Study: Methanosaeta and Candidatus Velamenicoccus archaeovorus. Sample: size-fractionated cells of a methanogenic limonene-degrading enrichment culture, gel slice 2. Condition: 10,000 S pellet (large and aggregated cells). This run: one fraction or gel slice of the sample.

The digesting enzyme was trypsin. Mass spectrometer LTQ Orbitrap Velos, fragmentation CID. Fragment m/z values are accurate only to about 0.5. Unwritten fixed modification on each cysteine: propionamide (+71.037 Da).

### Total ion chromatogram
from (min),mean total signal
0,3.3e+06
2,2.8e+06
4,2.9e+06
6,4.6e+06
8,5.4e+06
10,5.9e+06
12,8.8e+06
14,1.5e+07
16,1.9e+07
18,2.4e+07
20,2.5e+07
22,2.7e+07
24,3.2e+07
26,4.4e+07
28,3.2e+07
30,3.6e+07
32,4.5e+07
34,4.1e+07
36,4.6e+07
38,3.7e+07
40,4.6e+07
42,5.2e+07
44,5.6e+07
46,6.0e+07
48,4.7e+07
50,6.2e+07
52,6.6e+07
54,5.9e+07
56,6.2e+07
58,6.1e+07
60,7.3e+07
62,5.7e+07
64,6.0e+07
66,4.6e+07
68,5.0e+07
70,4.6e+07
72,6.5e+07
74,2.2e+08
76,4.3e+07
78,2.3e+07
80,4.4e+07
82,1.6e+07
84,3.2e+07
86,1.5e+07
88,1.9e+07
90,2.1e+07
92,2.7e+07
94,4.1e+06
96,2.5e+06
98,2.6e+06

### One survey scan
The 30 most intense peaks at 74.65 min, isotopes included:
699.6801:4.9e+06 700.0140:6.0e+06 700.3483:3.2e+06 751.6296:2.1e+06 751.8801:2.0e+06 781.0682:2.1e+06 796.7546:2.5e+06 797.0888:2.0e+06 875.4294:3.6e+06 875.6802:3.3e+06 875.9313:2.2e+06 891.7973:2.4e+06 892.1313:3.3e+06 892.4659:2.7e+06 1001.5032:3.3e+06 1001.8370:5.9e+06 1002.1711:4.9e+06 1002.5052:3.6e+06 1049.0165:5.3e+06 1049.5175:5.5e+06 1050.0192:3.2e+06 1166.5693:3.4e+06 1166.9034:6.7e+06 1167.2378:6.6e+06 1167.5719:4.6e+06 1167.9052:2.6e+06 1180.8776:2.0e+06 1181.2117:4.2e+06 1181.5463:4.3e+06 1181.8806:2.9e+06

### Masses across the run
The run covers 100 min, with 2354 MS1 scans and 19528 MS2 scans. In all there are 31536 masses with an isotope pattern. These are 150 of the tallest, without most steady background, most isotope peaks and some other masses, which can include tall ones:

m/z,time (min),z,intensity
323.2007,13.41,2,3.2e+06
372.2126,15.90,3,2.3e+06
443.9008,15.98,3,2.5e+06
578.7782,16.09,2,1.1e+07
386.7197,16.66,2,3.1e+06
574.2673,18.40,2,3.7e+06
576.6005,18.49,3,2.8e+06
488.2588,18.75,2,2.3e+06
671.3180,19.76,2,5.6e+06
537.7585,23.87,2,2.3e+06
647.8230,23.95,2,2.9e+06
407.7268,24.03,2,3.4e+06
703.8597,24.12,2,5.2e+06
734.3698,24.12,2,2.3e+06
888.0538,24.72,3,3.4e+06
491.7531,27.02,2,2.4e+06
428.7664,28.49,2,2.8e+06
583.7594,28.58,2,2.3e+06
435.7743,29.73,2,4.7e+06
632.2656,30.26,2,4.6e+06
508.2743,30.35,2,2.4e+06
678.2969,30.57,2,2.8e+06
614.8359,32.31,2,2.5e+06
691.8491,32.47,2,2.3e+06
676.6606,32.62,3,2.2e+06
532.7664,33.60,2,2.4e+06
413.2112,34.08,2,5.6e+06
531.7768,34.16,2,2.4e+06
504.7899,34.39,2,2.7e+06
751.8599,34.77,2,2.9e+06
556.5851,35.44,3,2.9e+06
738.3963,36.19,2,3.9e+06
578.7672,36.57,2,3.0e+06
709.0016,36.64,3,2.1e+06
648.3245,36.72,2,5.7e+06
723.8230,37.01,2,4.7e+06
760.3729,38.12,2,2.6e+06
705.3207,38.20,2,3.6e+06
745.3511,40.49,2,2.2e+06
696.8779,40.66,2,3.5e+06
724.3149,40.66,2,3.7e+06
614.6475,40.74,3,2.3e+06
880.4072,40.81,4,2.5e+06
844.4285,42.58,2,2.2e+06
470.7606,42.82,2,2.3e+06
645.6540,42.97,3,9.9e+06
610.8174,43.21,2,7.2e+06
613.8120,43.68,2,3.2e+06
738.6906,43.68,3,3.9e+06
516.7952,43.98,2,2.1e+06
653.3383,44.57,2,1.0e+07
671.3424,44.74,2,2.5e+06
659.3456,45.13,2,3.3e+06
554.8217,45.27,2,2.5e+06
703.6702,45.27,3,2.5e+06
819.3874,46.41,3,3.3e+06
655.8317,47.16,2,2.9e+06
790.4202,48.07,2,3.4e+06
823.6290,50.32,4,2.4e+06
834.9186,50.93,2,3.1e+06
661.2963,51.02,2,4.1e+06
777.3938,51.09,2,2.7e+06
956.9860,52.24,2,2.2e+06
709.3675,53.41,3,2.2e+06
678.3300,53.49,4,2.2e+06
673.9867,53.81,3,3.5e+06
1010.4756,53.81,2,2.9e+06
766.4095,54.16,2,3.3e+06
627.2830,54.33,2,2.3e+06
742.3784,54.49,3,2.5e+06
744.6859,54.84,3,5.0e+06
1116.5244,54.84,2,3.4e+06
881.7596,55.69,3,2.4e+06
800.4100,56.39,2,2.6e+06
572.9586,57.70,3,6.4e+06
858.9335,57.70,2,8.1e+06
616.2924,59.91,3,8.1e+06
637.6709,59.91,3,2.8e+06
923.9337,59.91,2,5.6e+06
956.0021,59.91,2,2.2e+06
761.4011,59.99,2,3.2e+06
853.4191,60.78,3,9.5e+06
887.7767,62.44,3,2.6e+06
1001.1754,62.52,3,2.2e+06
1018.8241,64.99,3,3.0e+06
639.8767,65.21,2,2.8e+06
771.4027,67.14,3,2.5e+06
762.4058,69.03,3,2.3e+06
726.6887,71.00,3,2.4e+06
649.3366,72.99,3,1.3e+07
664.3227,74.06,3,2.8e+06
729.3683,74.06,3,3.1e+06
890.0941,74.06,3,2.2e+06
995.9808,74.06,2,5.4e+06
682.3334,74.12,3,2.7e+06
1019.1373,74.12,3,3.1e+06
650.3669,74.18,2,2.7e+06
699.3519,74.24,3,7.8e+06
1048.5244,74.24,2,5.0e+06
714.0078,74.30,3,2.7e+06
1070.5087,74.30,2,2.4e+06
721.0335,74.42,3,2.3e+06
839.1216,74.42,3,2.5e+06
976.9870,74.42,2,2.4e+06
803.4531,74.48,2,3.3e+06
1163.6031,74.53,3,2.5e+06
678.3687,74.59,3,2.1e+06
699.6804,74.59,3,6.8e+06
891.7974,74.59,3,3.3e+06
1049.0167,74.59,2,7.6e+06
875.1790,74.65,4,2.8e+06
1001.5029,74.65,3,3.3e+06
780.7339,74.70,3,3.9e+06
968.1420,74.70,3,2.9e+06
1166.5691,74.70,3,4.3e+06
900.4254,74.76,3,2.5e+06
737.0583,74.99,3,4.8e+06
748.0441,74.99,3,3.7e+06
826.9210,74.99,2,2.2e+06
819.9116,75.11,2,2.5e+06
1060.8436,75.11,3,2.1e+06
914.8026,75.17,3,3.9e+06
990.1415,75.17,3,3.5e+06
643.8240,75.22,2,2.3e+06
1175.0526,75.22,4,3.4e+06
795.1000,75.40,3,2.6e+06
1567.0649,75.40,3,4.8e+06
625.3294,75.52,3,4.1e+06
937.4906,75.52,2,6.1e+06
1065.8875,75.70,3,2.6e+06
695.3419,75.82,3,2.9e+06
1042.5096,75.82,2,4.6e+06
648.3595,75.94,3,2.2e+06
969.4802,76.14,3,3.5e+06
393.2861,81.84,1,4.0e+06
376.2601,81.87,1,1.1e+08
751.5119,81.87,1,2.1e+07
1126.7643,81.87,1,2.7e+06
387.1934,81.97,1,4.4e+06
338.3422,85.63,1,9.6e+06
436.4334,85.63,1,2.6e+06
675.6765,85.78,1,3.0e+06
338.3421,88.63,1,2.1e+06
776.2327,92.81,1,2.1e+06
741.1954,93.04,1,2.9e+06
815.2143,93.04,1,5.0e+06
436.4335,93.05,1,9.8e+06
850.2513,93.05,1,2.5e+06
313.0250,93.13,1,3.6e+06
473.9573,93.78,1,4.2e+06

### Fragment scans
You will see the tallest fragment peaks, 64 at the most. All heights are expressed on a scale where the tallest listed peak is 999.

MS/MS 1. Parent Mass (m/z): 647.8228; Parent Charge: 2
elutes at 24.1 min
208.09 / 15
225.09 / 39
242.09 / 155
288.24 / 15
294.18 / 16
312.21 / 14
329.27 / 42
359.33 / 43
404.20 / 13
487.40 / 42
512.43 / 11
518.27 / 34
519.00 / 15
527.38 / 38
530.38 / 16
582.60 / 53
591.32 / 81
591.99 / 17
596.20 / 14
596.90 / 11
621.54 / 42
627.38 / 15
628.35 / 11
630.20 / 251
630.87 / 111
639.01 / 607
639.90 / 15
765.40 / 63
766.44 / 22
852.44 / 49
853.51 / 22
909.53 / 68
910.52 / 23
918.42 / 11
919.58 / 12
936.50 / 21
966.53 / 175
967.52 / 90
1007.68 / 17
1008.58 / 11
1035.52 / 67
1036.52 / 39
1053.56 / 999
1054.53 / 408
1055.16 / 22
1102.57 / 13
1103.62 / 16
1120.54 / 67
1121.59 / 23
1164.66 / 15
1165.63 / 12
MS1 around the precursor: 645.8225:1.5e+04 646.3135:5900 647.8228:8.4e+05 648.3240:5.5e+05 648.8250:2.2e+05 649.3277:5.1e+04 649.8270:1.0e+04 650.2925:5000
Candidate sequences:
* LQSGGSDYQAIR, confident, 99%
Fragment ions:
* 225.09 = b2-NH3
* 242.09 = b2
* 288.24 = y2
* 329.27 = b3
* 359.33 = y3
* 487.40 = y4
* 518.27 = y10-H2O++
* 527.38 = y10++
* 591.32 = y11++
* 627.38 = b7-H2O
* 639.01 = p-H2O++
* 765.40 = y6
* 766.44 = y6 M+1
* 852.44 = y7
* 853.51 = y7 M+1
* 909.53 = y8
* 910.52 = y8 M+1
* 936.50 = b9
* 966.53 = y9
* 967.52 = y9 M+1
* 1035.52 = y10-H2O
* 1053.56 = y10
* 1054.53 = y10 M+1
* 1120.54 = b11
* 1121.59 = b11 M+1

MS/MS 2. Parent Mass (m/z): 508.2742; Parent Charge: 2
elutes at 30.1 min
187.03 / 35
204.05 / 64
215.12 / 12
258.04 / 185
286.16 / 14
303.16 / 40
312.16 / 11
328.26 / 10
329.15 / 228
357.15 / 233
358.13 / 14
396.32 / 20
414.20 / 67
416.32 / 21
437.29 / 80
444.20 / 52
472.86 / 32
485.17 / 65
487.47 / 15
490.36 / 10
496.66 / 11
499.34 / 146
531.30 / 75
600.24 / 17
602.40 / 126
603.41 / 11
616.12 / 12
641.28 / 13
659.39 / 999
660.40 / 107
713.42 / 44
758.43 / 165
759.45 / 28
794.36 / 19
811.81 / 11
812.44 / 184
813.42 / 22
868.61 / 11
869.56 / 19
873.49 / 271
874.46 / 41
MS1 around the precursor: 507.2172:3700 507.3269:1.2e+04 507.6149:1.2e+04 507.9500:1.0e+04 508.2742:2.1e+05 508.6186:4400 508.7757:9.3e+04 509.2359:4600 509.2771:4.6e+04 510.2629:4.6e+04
Candidate sequences:
* AADVGADLVGK, confident, 99%
Fragment ions:
* 187.03 = y2-NH3
* 204.05 = y2
* 258.04 = b3
* 303.16 = y3
* 329.15 = a4
* 357.15 = b4
* 358.13 = b4 M+1
* 396.32 = b5-H2O
* 414.20 = b5
* 416.32 = y4
* 437.29 = y9++
* 472.86 = y10++
* 485.17 = b6
* 499.34 = p-H2O++
* 531.30 = y5
* 600.24 = b7
* 602.40 = y6
* 603.41 = y6 M+1
* 659.39 = y7
* 660.40 = y7 M+1
* 713.42 = b8
* 758.43 = y8
* 759.45 = y8 M+1
* 812.44 = b9
* 813.42 = b9 M+1
* 873.49 = y9
* 874.46 = y9 M+1

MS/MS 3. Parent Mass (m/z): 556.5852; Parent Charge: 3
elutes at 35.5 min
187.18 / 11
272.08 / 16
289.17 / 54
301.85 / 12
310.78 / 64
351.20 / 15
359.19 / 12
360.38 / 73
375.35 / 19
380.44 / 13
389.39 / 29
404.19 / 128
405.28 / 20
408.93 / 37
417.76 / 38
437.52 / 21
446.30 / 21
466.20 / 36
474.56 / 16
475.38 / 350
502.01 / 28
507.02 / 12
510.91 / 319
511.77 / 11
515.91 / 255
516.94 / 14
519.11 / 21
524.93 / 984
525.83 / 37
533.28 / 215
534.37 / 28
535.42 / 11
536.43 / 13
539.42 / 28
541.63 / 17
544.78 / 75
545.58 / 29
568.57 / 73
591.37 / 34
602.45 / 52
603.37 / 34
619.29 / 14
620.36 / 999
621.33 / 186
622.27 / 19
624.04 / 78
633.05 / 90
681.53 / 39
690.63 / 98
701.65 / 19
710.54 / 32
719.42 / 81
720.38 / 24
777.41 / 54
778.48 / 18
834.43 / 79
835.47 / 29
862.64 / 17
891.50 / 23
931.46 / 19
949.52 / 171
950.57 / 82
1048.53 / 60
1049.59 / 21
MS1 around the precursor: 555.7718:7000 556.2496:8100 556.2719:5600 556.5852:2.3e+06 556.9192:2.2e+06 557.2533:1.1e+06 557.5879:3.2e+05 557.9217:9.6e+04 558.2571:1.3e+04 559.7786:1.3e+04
Candidate sequences:
* [+42.0106]-MGATEACLMNEEKK, confident, 99%
Fragment ions:
* 389.39 = b7++
* 404.19 = y3
* 405.28 = y3 M+1
* 510.91 = b9++
* 533.28 = y4 or y8++
* 633.05 = b11++ or y10++
* 719.42 = y12++
* 777.41 = b7
* 891.50 = y7

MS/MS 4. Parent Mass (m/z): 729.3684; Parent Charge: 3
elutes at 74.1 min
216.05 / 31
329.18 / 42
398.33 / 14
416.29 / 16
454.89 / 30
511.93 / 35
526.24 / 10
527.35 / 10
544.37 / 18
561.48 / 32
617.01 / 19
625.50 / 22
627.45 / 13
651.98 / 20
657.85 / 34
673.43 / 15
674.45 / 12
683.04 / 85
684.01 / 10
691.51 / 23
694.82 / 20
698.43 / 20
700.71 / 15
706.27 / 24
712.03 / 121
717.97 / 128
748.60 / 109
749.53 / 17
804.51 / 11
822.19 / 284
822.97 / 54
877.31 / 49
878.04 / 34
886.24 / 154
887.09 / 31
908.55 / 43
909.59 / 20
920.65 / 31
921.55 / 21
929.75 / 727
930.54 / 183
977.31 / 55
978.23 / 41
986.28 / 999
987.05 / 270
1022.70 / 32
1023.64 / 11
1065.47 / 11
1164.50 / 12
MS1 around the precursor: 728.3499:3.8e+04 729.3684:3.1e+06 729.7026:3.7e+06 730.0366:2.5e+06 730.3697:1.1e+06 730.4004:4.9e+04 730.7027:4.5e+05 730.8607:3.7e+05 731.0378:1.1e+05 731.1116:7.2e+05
Candidate sequences:
* SQLSQFMDQVNPLAELTHK, confident, 99%
Fragment ions:
* 216.05 = b2
* 329.18 = b3
* 454.89 = y8++
* 511.93 = y9++
* 561.48 = y10++
* 625.50 = y11++
* 683.04 = y12++
* 698.43 = y6
* 748.60 = y13++
* 822.19 = y14++
* 886.24 = y15++
* 908.55 = y8
* 909.59 = y8 M+1
* 920.65 = y16-H2O++
* 929.75 = y16++
* 986.28 = y17++
* 1022.70 = y9
* 1023.64 = y9 M+1
* 1065.47 = b9
* 1164.50 = b10

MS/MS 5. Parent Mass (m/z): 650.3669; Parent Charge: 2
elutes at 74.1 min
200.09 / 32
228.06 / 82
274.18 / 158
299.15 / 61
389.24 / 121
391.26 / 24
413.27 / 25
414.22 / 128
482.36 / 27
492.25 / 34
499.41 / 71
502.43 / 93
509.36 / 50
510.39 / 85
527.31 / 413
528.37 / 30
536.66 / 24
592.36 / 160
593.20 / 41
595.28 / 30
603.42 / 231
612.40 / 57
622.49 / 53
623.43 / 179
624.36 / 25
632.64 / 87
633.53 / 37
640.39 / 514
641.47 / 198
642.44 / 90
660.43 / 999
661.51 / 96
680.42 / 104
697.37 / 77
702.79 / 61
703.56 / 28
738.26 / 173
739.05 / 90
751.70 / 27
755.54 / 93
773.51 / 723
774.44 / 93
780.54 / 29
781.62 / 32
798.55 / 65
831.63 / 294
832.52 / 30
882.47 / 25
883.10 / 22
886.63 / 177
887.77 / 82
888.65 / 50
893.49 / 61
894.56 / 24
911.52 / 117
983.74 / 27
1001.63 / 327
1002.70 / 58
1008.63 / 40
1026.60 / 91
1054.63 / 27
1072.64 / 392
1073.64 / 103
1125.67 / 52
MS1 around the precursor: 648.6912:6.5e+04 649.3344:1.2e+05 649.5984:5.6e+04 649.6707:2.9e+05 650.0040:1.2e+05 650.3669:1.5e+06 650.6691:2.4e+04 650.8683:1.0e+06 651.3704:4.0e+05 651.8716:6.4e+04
Candidate sequences:
* NLADIIGTLDVR, confident, 99%
Fragment ions:
* 200.09 = a2
* 228.06 = b2
* 274.18 = y2
* 299.15 = b3
* 389.24 = y3
* 414.22 = b4
* 499.41 = a5
* 502.43 = y4
* 509.36 = b5-H2O
* 510.39 = b5-NH3
* 527.31 = b5
* 528.37 = b5 M+1
* 603.42 = y5
* 612.40 = a6
* 622.49 = b6-H2O
* 623.43 = b6-NH3
* 624.36 = b6-NH3 M+1
* 640.39 = b6
* 660.43 = y6
* 661.51 = y6 M+1
* 680.42 = b7-NH3
* 697.37 = b7
* 755.54 = y7-H2O
* 773.51 = y7
* 774.44 = y7 M+1
* 780.54 = b8-H2O
* 798.55 = b8
* 886.63 = y8
* 887.77 = y8 M+1
* 893.49 = b9-H2O
* 911.52 = b9
* 983.74 = y9-H2O
* 1001.63 = y9
* 1002.70 = y9 M+1
* 1008.63 = b10-H2O
* 1026.60 = b10
* 1054.63 = y10-H2O
* 1072.64 = y10
* 1073.64 = y10 M+1
* 1125.67 = b11

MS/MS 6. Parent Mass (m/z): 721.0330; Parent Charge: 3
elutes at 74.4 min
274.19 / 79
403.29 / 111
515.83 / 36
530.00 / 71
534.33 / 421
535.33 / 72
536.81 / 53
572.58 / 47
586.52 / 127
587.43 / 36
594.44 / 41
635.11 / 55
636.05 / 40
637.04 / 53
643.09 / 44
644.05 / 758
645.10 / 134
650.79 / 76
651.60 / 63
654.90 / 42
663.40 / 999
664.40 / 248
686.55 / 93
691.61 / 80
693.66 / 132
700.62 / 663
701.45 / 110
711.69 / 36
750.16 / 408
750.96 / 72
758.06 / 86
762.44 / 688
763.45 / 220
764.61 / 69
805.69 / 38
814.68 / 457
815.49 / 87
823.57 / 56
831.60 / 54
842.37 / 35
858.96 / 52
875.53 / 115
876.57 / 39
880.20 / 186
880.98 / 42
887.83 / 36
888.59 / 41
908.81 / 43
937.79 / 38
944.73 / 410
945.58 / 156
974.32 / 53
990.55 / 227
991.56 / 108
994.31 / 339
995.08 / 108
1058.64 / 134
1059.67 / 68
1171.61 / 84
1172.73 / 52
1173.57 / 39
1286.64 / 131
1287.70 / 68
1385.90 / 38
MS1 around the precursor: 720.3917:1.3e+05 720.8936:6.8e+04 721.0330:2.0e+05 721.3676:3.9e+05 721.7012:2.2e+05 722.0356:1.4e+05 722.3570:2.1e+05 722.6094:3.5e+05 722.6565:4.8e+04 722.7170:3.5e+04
Candidate sequences:
* VDMVQDKELIDLVEMEVR, confident, 99%
Fragment ions:
* 274.19 = y2
* 403.29 = y3
* 530.00 = b9++
* 534.33 = y4
* 535.33 = y4 M+1
* 586.52 = b10++
* 644.05 = b11++
* 663.40 = y5
* 664.40 = y5 M+1
* 691.61 = b12-H2O++
* 700.62 = b12++
* 750.16 = b13++
* 762.44 = y6
* 763.45 = y6 M+1
* 814.68 = b14++
* 858.96 = y14++
* 875.53 = y7
* 876.57 = y7 M+1
* 880.20 = b15++
* 908.81 = y15++
* 944.73 = b16++
* 974.32 = y16++
* 990.55 = y8
* 991.56 = y8 M+1
* 994.31 = b17++
* 1058.64 = b9
* 1059.67 = b9 M+1
* 1171.61 = b10
* 1172.73 = b10 M+1
* 1286.64 = b11
* 1287.70 = b11 M+1

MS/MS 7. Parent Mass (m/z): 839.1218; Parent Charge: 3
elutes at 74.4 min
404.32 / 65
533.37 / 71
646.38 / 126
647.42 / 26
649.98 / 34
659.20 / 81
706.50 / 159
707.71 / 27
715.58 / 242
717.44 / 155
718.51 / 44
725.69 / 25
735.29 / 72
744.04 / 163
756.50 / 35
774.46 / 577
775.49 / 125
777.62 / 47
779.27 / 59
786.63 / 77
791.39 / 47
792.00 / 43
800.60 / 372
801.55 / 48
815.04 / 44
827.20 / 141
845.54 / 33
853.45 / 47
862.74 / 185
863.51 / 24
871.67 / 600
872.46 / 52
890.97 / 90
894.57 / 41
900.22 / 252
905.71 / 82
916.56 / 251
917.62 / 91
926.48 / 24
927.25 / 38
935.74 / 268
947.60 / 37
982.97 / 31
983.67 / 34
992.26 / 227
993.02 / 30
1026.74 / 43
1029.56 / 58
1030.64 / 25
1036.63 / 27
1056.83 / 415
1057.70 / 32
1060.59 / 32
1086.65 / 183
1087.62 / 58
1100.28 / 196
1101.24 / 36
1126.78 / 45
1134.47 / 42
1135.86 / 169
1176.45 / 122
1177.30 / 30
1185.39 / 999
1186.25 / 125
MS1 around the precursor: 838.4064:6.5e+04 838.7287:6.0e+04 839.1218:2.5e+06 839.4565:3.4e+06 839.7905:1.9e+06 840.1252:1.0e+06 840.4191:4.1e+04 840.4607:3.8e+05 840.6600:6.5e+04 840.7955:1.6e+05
Candidate sequences:
* TFDVSRPGVASQALGIAAGALESAVK, confident, 99%
Fragment ions:
* 404.32 = y4
* 533.37 = y5
* 646.38 = y6
* 647.42 = y6 M+1
* 659.20 = b13++
* 706.50 = b14-H2O++ or b6
* 715.58 = b14++
* 717.44 = y7
* 718.51 = y7 M+1
* 774.46 = y8
* 775.49 = y8 M+1
* 800.60 = b16++
* 827.20 = b17-H2O++
* 845.54 = y9
* 871.67 = b18++
* 890.97 = b19-H2O++
* 900.22 = b19++
* 905.71 = y20++
* 916.56 = y10
* 917.62 = y10 M+1
* 935.74 = b20++
* 992.26 = b21++
* 1029.56 = y11
* 1056.83 = b22++
* 1086.65 = y12
* 1087.62 = y12 M+1
* 1100.28 = b23++
* 1135.86 = b24++
* 1185.39 = b25++

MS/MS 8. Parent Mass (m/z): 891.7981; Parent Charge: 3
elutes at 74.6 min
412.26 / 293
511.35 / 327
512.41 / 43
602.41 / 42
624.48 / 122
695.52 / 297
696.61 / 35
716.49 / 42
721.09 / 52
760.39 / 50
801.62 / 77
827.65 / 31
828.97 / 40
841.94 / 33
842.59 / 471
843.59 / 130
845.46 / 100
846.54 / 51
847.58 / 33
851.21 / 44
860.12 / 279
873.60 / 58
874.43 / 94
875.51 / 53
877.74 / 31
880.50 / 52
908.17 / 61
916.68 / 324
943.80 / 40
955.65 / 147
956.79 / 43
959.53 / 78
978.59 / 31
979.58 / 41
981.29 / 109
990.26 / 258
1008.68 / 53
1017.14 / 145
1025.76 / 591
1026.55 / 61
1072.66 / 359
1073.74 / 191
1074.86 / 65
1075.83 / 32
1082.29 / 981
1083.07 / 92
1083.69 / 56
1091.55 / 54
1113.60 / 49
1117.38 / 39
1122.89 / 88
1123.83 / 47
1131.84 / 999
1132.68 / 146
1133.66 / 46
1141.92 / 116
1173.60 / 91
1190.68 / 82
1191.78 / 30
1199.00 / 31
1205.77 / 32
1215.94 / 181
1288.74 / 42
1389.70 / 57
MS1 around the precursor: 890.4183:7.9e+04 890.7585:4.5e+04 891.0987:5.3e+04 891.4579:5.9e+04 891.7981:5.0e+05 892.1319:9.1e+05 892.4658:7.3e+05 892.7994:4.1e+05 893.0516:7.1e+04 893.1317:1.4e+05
Candidate sequences:
* IYDPLNENITDTSNQLFAIVPAPK, confident, 99%
Fragment ions:
* 412.26 = y4
* 511.35 = y5
* 512.41 = y5 M+1
* 602.41 = b5
* 624.48 = y6
* 695.52 = y7
* 696.61 = y7 M+1
* 716.49 = b6
* 801.62 = y15++
* 842.59 = y8
* 843.59 = y8 M+1
* 845.46 = b7
* 846.54 = b7 M+1
* 860.12 = b15++
* 916.68 = b16++
* 955.65 = y9
* 956.79 = y9 M+1
* 959.53 = b8
* 979.58 = y18++
* 981.29 = b17-H2O++
* 990.26 = b17++
* 1025.76 = b18++
* 1072.66 = b9
* 1073.74 = b9 M+1
* 1082.29 = b19++
* 1083.69 = y10
* 1122.89 = b20-H2O++
* 1131.84 = b20++
* 1141.92 = y21++
* 1173.60 = b10
* 1215.94 = b22++
* 1288.74 = b11
* 1389.70 = b12

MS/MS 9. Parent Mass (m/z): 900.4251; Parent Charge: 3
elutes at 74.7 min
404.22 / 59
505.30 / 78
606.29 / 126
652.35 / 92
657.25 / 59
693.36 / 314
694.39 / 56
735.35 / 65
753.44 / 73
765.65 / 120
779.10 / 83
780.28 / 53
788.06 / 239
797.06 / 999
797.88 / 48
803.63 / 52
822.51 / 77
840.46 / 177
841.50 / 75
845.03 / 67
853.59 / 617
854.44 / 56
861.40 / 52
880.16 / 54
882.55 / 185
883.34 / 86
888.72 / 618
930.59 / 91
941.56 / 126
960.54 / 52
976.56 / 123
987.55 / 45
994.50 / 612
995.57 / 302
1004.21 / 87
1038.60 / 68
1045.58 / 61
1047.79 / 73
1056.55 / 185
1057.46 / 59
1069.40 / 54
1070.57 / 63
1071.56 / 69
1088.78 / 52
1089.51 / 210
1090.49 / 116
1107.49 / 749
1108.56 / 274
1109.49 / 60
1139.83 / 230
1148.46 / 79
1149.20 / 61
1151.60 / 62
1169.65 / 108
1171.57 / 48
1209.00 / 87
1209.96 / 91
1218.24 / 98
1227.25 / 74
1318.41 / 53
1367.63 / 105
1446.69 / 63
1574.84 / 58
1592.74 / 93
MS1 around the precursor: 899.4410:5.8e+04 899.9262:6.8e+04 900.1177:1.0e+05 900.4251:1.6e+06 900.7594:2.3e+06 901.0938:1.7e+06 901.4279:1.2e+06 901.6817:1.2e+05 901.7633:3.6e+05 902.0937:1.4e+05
Candidate sequences:
* FVDSDDTTLLPYYLDTFSTTEQK, confident, 99%
Fragment ions:
* 404.22 = y3
* 505.30 = y4
* 606.29 = y5
* 693.36 = y6
* 694.39 = y6 M+1
* 765.65 = b13++
* 788.06 = y13-H2O++
* 797.06 = y13++
* 840.46 = y7
* 841.50 = y7 M+1
* 853.59 = y14++
* 880.16 = b15++
* 930.59 = b16++
* 941.56 = y8
* 960.54 = y16++
* 994.50 = b9
* 995.57 = b9 M+1
* 1004.21 = b17++
* 1056.55 = y9
* 1057.46 = y9 M+1
* 1107.49 = b10
* 1108.56 = b10 M+1
* 1139.83 = b20-H2O++
* 1151.60 = y10-H2O
* 1169.65 = y10
* 1218.24 = y21-H2O++
* 1227.25 = y21++
* 1367.63 = b12
* 1574.84 = y13-H2O
* 1592.74 = y13

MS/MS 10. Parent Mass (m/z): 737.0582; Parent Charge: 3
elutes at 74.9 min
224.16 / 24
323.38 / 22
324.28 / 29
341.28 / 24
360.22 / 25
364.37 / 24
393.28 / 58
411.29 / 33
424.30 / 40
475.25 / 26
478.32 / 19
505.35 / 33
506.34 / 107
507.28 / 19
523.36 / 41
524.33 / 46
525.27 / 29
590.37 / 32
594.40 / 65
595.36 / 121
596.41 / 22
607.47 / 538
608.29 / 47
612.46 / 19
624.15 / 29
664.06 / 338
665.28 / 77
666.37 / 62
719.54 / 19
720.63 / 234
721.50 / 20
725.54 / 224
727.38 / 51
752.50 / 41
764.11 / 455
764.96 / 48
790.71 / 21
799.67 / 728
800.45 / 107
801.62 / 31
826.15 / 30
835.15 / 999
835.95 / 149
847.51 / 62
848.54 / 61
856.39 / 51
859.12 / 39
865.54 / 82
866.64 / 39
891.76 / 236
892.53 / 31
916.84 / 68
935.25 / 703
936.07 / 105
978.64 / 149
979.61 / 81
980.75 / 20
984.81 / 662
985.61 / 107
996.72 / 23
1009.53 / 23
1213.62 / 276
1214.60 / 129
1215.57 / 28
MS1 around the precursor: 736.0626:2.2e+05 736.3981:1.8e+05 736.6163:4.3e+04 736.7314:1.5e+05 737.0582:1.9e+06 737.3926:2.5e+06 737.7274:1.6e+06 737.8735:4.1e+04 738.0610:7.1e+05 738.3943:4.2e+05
Candidate sequences:
* QLVSLAASLIPFLEHDDANR, confident, 99%
Fragment ions:
* 224.16 = b2-H2O
* 324.28 = b3-NH3
* 341.28 = b3
* 360.22 = y3
* 411.29 = b4-NH3
* 475.25 = y4
* 523.36 = b5-H2O
* 524.33 = b5-NH3
* 590.37 = y5
* 594.40 = b6-H2O
* 595.36 = b6-NH3
* 596.41 = b6-NH3 M+1
* 607.47 = y10++
* 612.46 = b6
* 664.06 = y11++
* 720.63 = y12++
* 727.38 = y6
* 752.50 = b8-H2O
* 764.11 = y13++
* 799.67 = y14++
* 835.15 = y15++
* 856.39 = y7
* 865.54 = b9-H2O
* 866.64 = b9-H2O M+1
* 891.76 = y16++
* 935.25 = y17++
* 978.64 = b10-H2O
* 979.61 = b10-H2O M+1
* 984.81 = y18++
* 996.72 = b10
* 1213.62 = y10
* 1214.60 = y10 M+1

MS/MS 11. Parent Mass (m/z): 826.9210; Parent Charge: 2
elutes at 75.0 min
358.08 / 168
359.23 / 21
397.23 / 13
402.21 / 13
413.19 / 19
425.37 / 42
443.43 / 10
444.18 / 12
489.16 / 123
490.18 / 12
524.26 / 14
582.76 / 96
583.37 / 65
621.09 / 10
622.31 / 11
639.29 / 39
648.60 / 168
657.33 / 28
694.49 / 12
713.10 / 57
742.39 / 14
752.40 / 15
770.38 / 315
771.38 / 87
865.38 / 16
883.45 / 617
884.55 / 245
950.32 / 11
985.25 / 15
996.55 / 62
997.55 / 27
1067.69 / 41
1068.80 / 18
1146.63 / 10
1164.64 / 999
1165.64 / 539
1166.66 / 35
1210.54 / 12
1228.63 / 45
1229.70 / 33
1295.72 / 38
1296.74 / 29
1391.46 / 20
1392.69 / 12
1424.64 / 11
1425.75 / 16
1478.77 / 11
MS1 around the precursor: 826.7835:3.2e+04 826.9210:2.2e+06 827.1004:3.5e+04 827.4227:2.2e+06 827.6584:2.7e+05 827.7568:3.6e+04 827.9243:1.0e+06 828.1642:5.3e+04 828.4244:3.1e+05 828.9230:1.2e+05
Candidate sequences:
* DIEMPALPFTIYSR, confident, 99%
Fragment ions:
* 358.08 = b3
* 359.23 = b3 M+1
* 425.37 = y3
* 489.16 = b4
* 490.18 = b4 M+1
* 582.76 = y10++
* 648.60 = y11++
* 657.33 = b6
* 713.10 = y12++
* 752.40 = b7-H2O
* 770.38 = b7
* 771.38 = b7 M+1
* 883.45 = y7
* 884.55 = y7 M+1
* 1067.69 = y9
* 1068.80 = y9 M+1
* 1164.64 = y10
* 1165.64 = y10 M+1
* 1228.63 = b11
* 1229.70 = b11 M+1
* 1295.72 = y11
* 1296.74 = y11 M+1
* 1478.77 = b13

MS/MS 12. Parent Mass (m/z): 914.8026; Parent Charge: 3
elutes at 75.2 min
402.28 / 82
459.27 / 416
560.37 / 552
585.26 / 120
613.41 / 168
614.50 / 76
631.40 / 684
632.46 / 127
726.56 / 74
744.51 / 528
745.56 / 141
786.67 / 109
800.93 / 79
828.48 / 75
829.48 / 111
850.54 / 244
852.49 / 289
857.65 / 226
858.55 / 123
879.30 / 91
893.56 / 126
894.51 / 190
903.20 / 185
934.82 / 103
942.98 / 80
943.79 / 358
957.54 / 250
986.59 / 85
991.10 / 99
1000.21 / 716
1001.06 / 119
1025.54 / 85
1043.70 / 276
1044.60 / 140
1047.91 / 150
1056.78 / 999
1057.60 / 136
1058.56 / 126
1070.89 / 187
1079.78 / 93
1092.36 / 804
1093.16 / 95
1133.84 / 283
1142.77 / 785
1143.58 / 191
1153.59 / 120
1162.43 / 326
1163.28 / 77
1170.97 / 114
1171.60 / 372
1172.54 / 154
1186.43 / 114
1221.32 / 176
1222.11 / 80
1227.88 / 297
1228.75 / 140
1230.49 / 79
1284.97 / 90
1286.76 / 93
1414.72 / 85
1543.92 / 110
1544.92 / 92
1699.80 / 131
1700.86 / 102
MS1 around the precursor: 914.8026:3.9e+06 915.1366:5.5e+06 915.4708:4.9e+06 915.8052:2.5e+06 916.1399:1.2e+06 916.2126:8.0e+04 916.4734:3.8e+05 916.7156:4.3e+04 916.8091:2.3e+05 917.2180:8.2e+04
Candidate sequences:
* GILADDPFQTIDQEGVGELIATGINR, confident, 99%
Fragment ions:
* 402.28 = y3
* 459.27 = y4
* 560.37 = y5
* 585.26 = b6
* 613.41 = y6-H2O
* 614.50 = y6-H2O M+1
* 631.40 = y6
* 632.46 = y6 M+1
* 726.56 = y7-H2O
* 744.51 = y7
* 745.56 = y7 M+1
* 786.67 = y15++
* 800.93 = b15++
* 829.48 = b8
* 850.54 = b16++
* 857.65 = y8
* 858.55 = y8 M+1
* 879.30 = b17++
* 893.56 = y17++
* 943.79 = b18++
* 957.54 = b9 or y18++
* 986.59 = y9
* 991.10 = b19-H2O++
* 1000.21 = b19++
* 1025.54 = y10-H2O
* 1043.70 = y10
* 1044.60 = y10 M+1
* 1056.78 = b20++
* 1079.78 = y20++
* 1092.36 = b21++
* 1133.84 = b22-H2O++
* 1142.77 = y11 or b22++
* 1153.59 = b11-H2O
* 1162.43 = b23-H2O++
* 1221.32 = y23-H2O++
* 1227.88 = b24++
* 1230.49 = y23++
* 1284.97 = b25++
* 1286.76 = b12 or y24++
* 1414.72 = b13
* 1543.92 = b14
* 1544.92 = b14 M+1
* 1699.80 = b16
* 1700.86 = b16 M+1

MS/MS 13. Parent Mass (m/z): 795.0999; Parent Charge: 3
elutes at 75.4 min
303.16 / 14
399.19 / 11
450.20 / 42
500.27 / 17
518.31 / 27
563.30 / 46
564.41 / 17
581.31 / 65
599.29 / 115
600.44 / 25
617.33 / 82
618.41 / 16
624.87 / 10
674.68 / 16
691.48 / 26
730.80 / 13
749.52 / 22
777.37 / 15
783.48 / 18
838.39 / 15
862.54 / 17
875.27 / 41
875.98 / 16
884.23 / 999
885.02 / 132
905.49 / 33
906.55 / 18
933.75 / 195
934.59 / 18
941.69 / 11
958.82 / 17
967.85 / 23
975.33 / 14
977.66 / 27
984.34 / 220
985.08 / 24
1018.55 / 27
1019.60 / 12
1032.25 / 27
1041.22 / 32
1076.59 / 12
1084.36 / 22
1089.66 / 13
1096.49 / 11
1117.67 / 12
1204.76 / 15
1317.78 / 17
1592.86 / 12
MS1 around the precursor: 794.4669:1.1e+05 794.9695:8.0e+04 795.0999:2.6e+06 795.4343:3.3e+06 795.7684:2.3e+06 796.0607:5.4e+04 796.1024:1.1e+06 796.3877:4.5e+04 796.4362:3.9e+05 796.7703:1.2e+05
Candidate sequences:
* DTSLTVPPGIEGVVIDVQIFQR, confident, 99%
Fragment ions:
* 450.20 = y3
* 518.31 = b5
* 563.30 = y4
* 564.41 = y4 M+1
* 599.29 = b6-H2O
* 600.44 = b6-H2O M+1
* 617.33 = b6
* 618.41 = b6 M+1
* 691.48 = y5
* 749.52 = y13-H2O++
* 884.23 = y16++
* 905.49 = y7
* 906.55 = y7 M+1
* 933.75 = y17++
* 967.85 = b19++
* 984.34 = y18++
* 1018.55 = y8
* 1019.60 = y8 M+1
* 1084.36 = y20++
* 1117.67 = y9

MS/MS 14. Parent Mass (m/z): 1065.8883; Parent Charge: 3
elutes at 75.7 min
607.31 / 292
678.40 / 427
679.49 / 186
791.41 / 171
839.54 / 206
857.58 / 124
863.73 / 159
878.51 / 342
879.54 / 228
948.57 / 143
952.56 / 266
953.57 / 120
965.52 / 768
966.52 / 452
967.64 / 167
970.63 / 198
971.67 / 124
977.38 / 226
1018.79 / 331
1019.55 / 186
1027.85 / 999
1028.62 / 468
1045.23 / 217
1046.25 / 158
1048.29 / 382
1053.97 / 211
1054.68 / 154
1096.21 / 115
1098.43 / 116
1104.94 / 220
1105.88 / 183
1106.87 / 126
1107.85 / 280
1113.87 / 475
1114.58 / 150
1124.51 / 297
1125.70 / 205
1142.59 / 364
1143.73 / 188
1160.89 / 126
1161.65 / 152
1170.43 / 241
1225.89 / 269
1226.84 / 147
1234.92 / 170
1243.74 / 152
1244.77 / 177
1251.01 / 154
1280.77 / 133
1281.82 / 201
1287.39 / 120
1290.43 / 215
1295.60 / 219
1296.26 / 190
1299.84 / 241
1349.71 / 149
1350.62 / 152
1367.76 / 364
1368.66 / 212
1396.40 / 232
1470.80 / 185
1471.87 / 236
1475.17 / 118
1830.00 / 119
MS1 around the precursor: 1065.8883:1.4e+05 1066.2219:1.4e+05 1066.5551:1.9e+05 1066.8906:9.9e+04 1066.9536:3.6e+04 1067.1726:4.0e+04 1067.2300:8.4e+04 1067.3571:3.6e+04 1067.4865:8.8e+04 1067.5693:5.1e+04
Candidate sequences:
* ITVATLEEITATQVTSGISDTVSSIANSSATK, probable, 90%
Fragment ions:
* 607.31 = y6
* 678.40 = y7
* 679.49 = y7 M+1
* 791.41 = y8
* 839.54 = b8-H2O
* 857.58 = b8
* 863.73 = y18++
* 878.51 = y9
* 879.54 = y9 M+1
* 952.56 = b9-H2O
* 953.57 = b9-H2O M+1
* 965.52 = y10
* 966.52 = y10 M+1
* 970.63 = b9
* 971.67 = b9 M+1
* 977.38 = y20++
* 1018.79 = y21-H2O++
* 1027.85 = y21++
* 1113.87 = y23++
* 1142.59 = b11
* 1143.73 = b11 M+1
* 1170.43 = y24++
* 1234.92 = y25++
* 1243.74 = b12
* 1280.77 = y13
* 1349.71 = y14-H2O
* 1350.62 = y14-NH3
* 1367.76 = y14
* 1368.66 = y14 M+1
* 1470.80 = b14

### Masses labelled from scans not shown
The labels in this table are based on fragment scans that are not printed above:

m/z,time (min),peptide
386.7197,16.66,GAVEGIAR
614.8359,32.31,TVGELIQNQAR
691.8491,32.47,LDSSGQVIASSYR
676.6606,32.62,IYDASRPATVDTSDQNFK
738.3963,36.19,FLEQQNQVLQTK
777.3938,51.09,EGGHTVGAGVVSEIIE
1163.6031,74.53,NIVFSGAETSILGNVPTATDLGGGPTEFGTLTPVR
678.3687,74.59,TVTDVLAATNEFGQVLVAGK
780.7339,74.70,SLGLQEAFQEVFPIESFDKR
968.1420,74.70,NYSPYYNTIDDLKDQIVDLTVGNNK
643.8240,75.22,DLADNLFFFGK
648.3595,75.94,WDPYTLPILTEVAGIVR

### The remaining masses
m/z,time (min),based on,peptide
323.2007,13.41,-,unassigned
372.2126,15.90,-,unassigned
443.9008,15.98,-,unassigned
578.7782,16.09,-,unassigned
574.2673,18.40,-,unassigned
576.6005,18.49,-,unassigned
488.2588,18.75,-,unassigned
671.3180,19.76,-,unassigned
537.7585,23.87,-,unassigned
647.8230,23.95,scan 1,LQSGGSDYQAIR
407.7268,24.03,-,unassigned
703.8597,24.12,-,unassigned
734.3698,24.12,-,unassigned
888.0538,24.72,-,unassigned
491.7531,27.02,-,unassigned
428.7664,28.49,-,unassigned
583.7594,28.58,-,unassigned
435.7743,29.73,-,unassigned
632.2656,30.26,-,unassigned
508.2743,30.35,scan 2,AADVGADLVGK
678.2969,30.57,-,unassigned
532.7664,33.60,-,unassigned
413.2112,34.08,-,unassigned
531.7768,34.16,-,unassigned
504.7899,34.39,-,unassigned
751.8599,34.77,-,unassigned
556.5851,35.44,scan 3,[+42.0106]-MGATEACLMNEEKK
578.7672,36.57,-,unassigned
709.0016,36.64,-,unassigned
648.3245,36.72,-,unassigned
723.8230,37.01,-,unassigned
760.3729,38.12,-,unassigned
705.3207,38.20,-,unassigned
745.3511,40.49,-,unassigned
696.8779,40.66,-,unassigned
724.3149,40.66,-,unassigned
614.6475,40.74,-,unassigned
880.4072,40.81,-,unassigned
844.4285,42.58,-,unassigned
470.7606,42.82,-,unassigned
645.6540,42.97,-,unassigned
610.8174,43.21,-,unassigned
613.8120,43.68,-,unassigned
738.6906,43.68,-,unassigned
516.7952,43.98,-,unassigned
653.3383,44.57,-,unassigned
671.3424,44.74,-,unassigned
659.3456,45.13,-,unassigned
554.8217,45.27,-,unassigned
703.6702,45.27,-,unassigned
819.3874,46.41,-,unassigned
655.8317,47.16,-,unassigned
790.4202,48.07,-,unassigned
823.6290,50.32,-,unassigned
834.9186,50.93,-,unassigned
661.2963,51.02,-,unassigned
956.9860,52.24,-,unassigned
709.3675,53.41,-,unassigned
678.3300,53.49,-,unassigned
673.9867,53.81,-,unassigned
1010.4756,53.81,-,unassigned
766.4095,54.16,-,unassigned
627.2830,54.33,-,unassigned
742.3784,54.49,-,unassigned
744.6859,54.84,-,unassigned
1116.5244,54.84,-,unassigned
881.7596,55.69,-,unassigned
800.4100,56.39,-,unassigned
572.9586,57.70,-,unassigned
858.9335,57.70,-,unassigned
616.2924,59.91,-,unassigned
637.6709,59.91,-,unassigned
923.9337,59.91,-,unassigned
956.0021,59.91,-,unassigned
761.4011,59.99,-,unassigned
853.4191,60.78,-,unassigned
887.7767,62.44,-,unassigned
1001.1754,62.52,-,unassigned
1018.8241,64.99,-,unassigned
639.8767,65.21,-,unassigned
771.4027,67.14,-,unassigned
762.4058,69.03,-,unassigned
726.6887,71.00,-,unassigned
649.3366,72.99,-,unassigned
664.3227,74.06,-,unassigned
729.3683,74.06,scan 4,SQLSQFMDQVNPLAELTHK
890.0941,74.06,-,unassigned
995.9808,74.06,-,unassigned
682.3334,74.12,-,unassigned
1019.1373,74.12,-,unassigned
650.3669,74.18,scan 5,NLADIIGTLDVR
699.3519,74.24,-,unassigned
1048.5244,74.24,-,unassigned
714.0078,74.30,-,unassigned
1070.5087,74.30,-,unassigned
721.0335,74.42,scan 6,VDMVQDKELIDLVEMEVR
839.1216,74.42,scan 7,TFDVSRPGVASQALGIAAGALESAVK
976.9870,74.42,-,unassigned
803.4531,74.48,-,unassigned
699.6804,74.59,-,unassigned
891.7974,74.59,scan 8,IYDPLNENITDTSNQLFAIVPAPK
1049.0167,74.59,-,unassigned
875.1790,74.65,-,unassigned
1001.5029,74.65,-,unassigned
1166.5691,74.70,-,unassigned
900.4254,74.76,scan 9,FVDSDDTTLLPYYLDTFSTTEQK
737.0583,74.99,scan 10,QLVSLAASLIPFLEHDDANR
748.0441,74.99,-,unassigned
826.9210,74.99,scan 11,DIEMPALPFTIYSR
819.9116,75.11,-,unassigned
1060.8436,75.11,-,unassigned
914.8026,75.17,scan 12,GILADDPFQTIDQEGVGELIATGINR
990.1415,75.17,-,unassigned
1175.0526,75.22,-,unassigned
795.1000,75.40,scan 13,DTSLTVPPGIEGVVIDVQIFQR
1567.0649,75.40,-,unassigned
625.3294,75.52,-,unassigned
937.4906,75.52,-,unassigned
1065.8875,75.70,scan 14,ITVATLEEITATQVTSGISDTVSSIANSSATK
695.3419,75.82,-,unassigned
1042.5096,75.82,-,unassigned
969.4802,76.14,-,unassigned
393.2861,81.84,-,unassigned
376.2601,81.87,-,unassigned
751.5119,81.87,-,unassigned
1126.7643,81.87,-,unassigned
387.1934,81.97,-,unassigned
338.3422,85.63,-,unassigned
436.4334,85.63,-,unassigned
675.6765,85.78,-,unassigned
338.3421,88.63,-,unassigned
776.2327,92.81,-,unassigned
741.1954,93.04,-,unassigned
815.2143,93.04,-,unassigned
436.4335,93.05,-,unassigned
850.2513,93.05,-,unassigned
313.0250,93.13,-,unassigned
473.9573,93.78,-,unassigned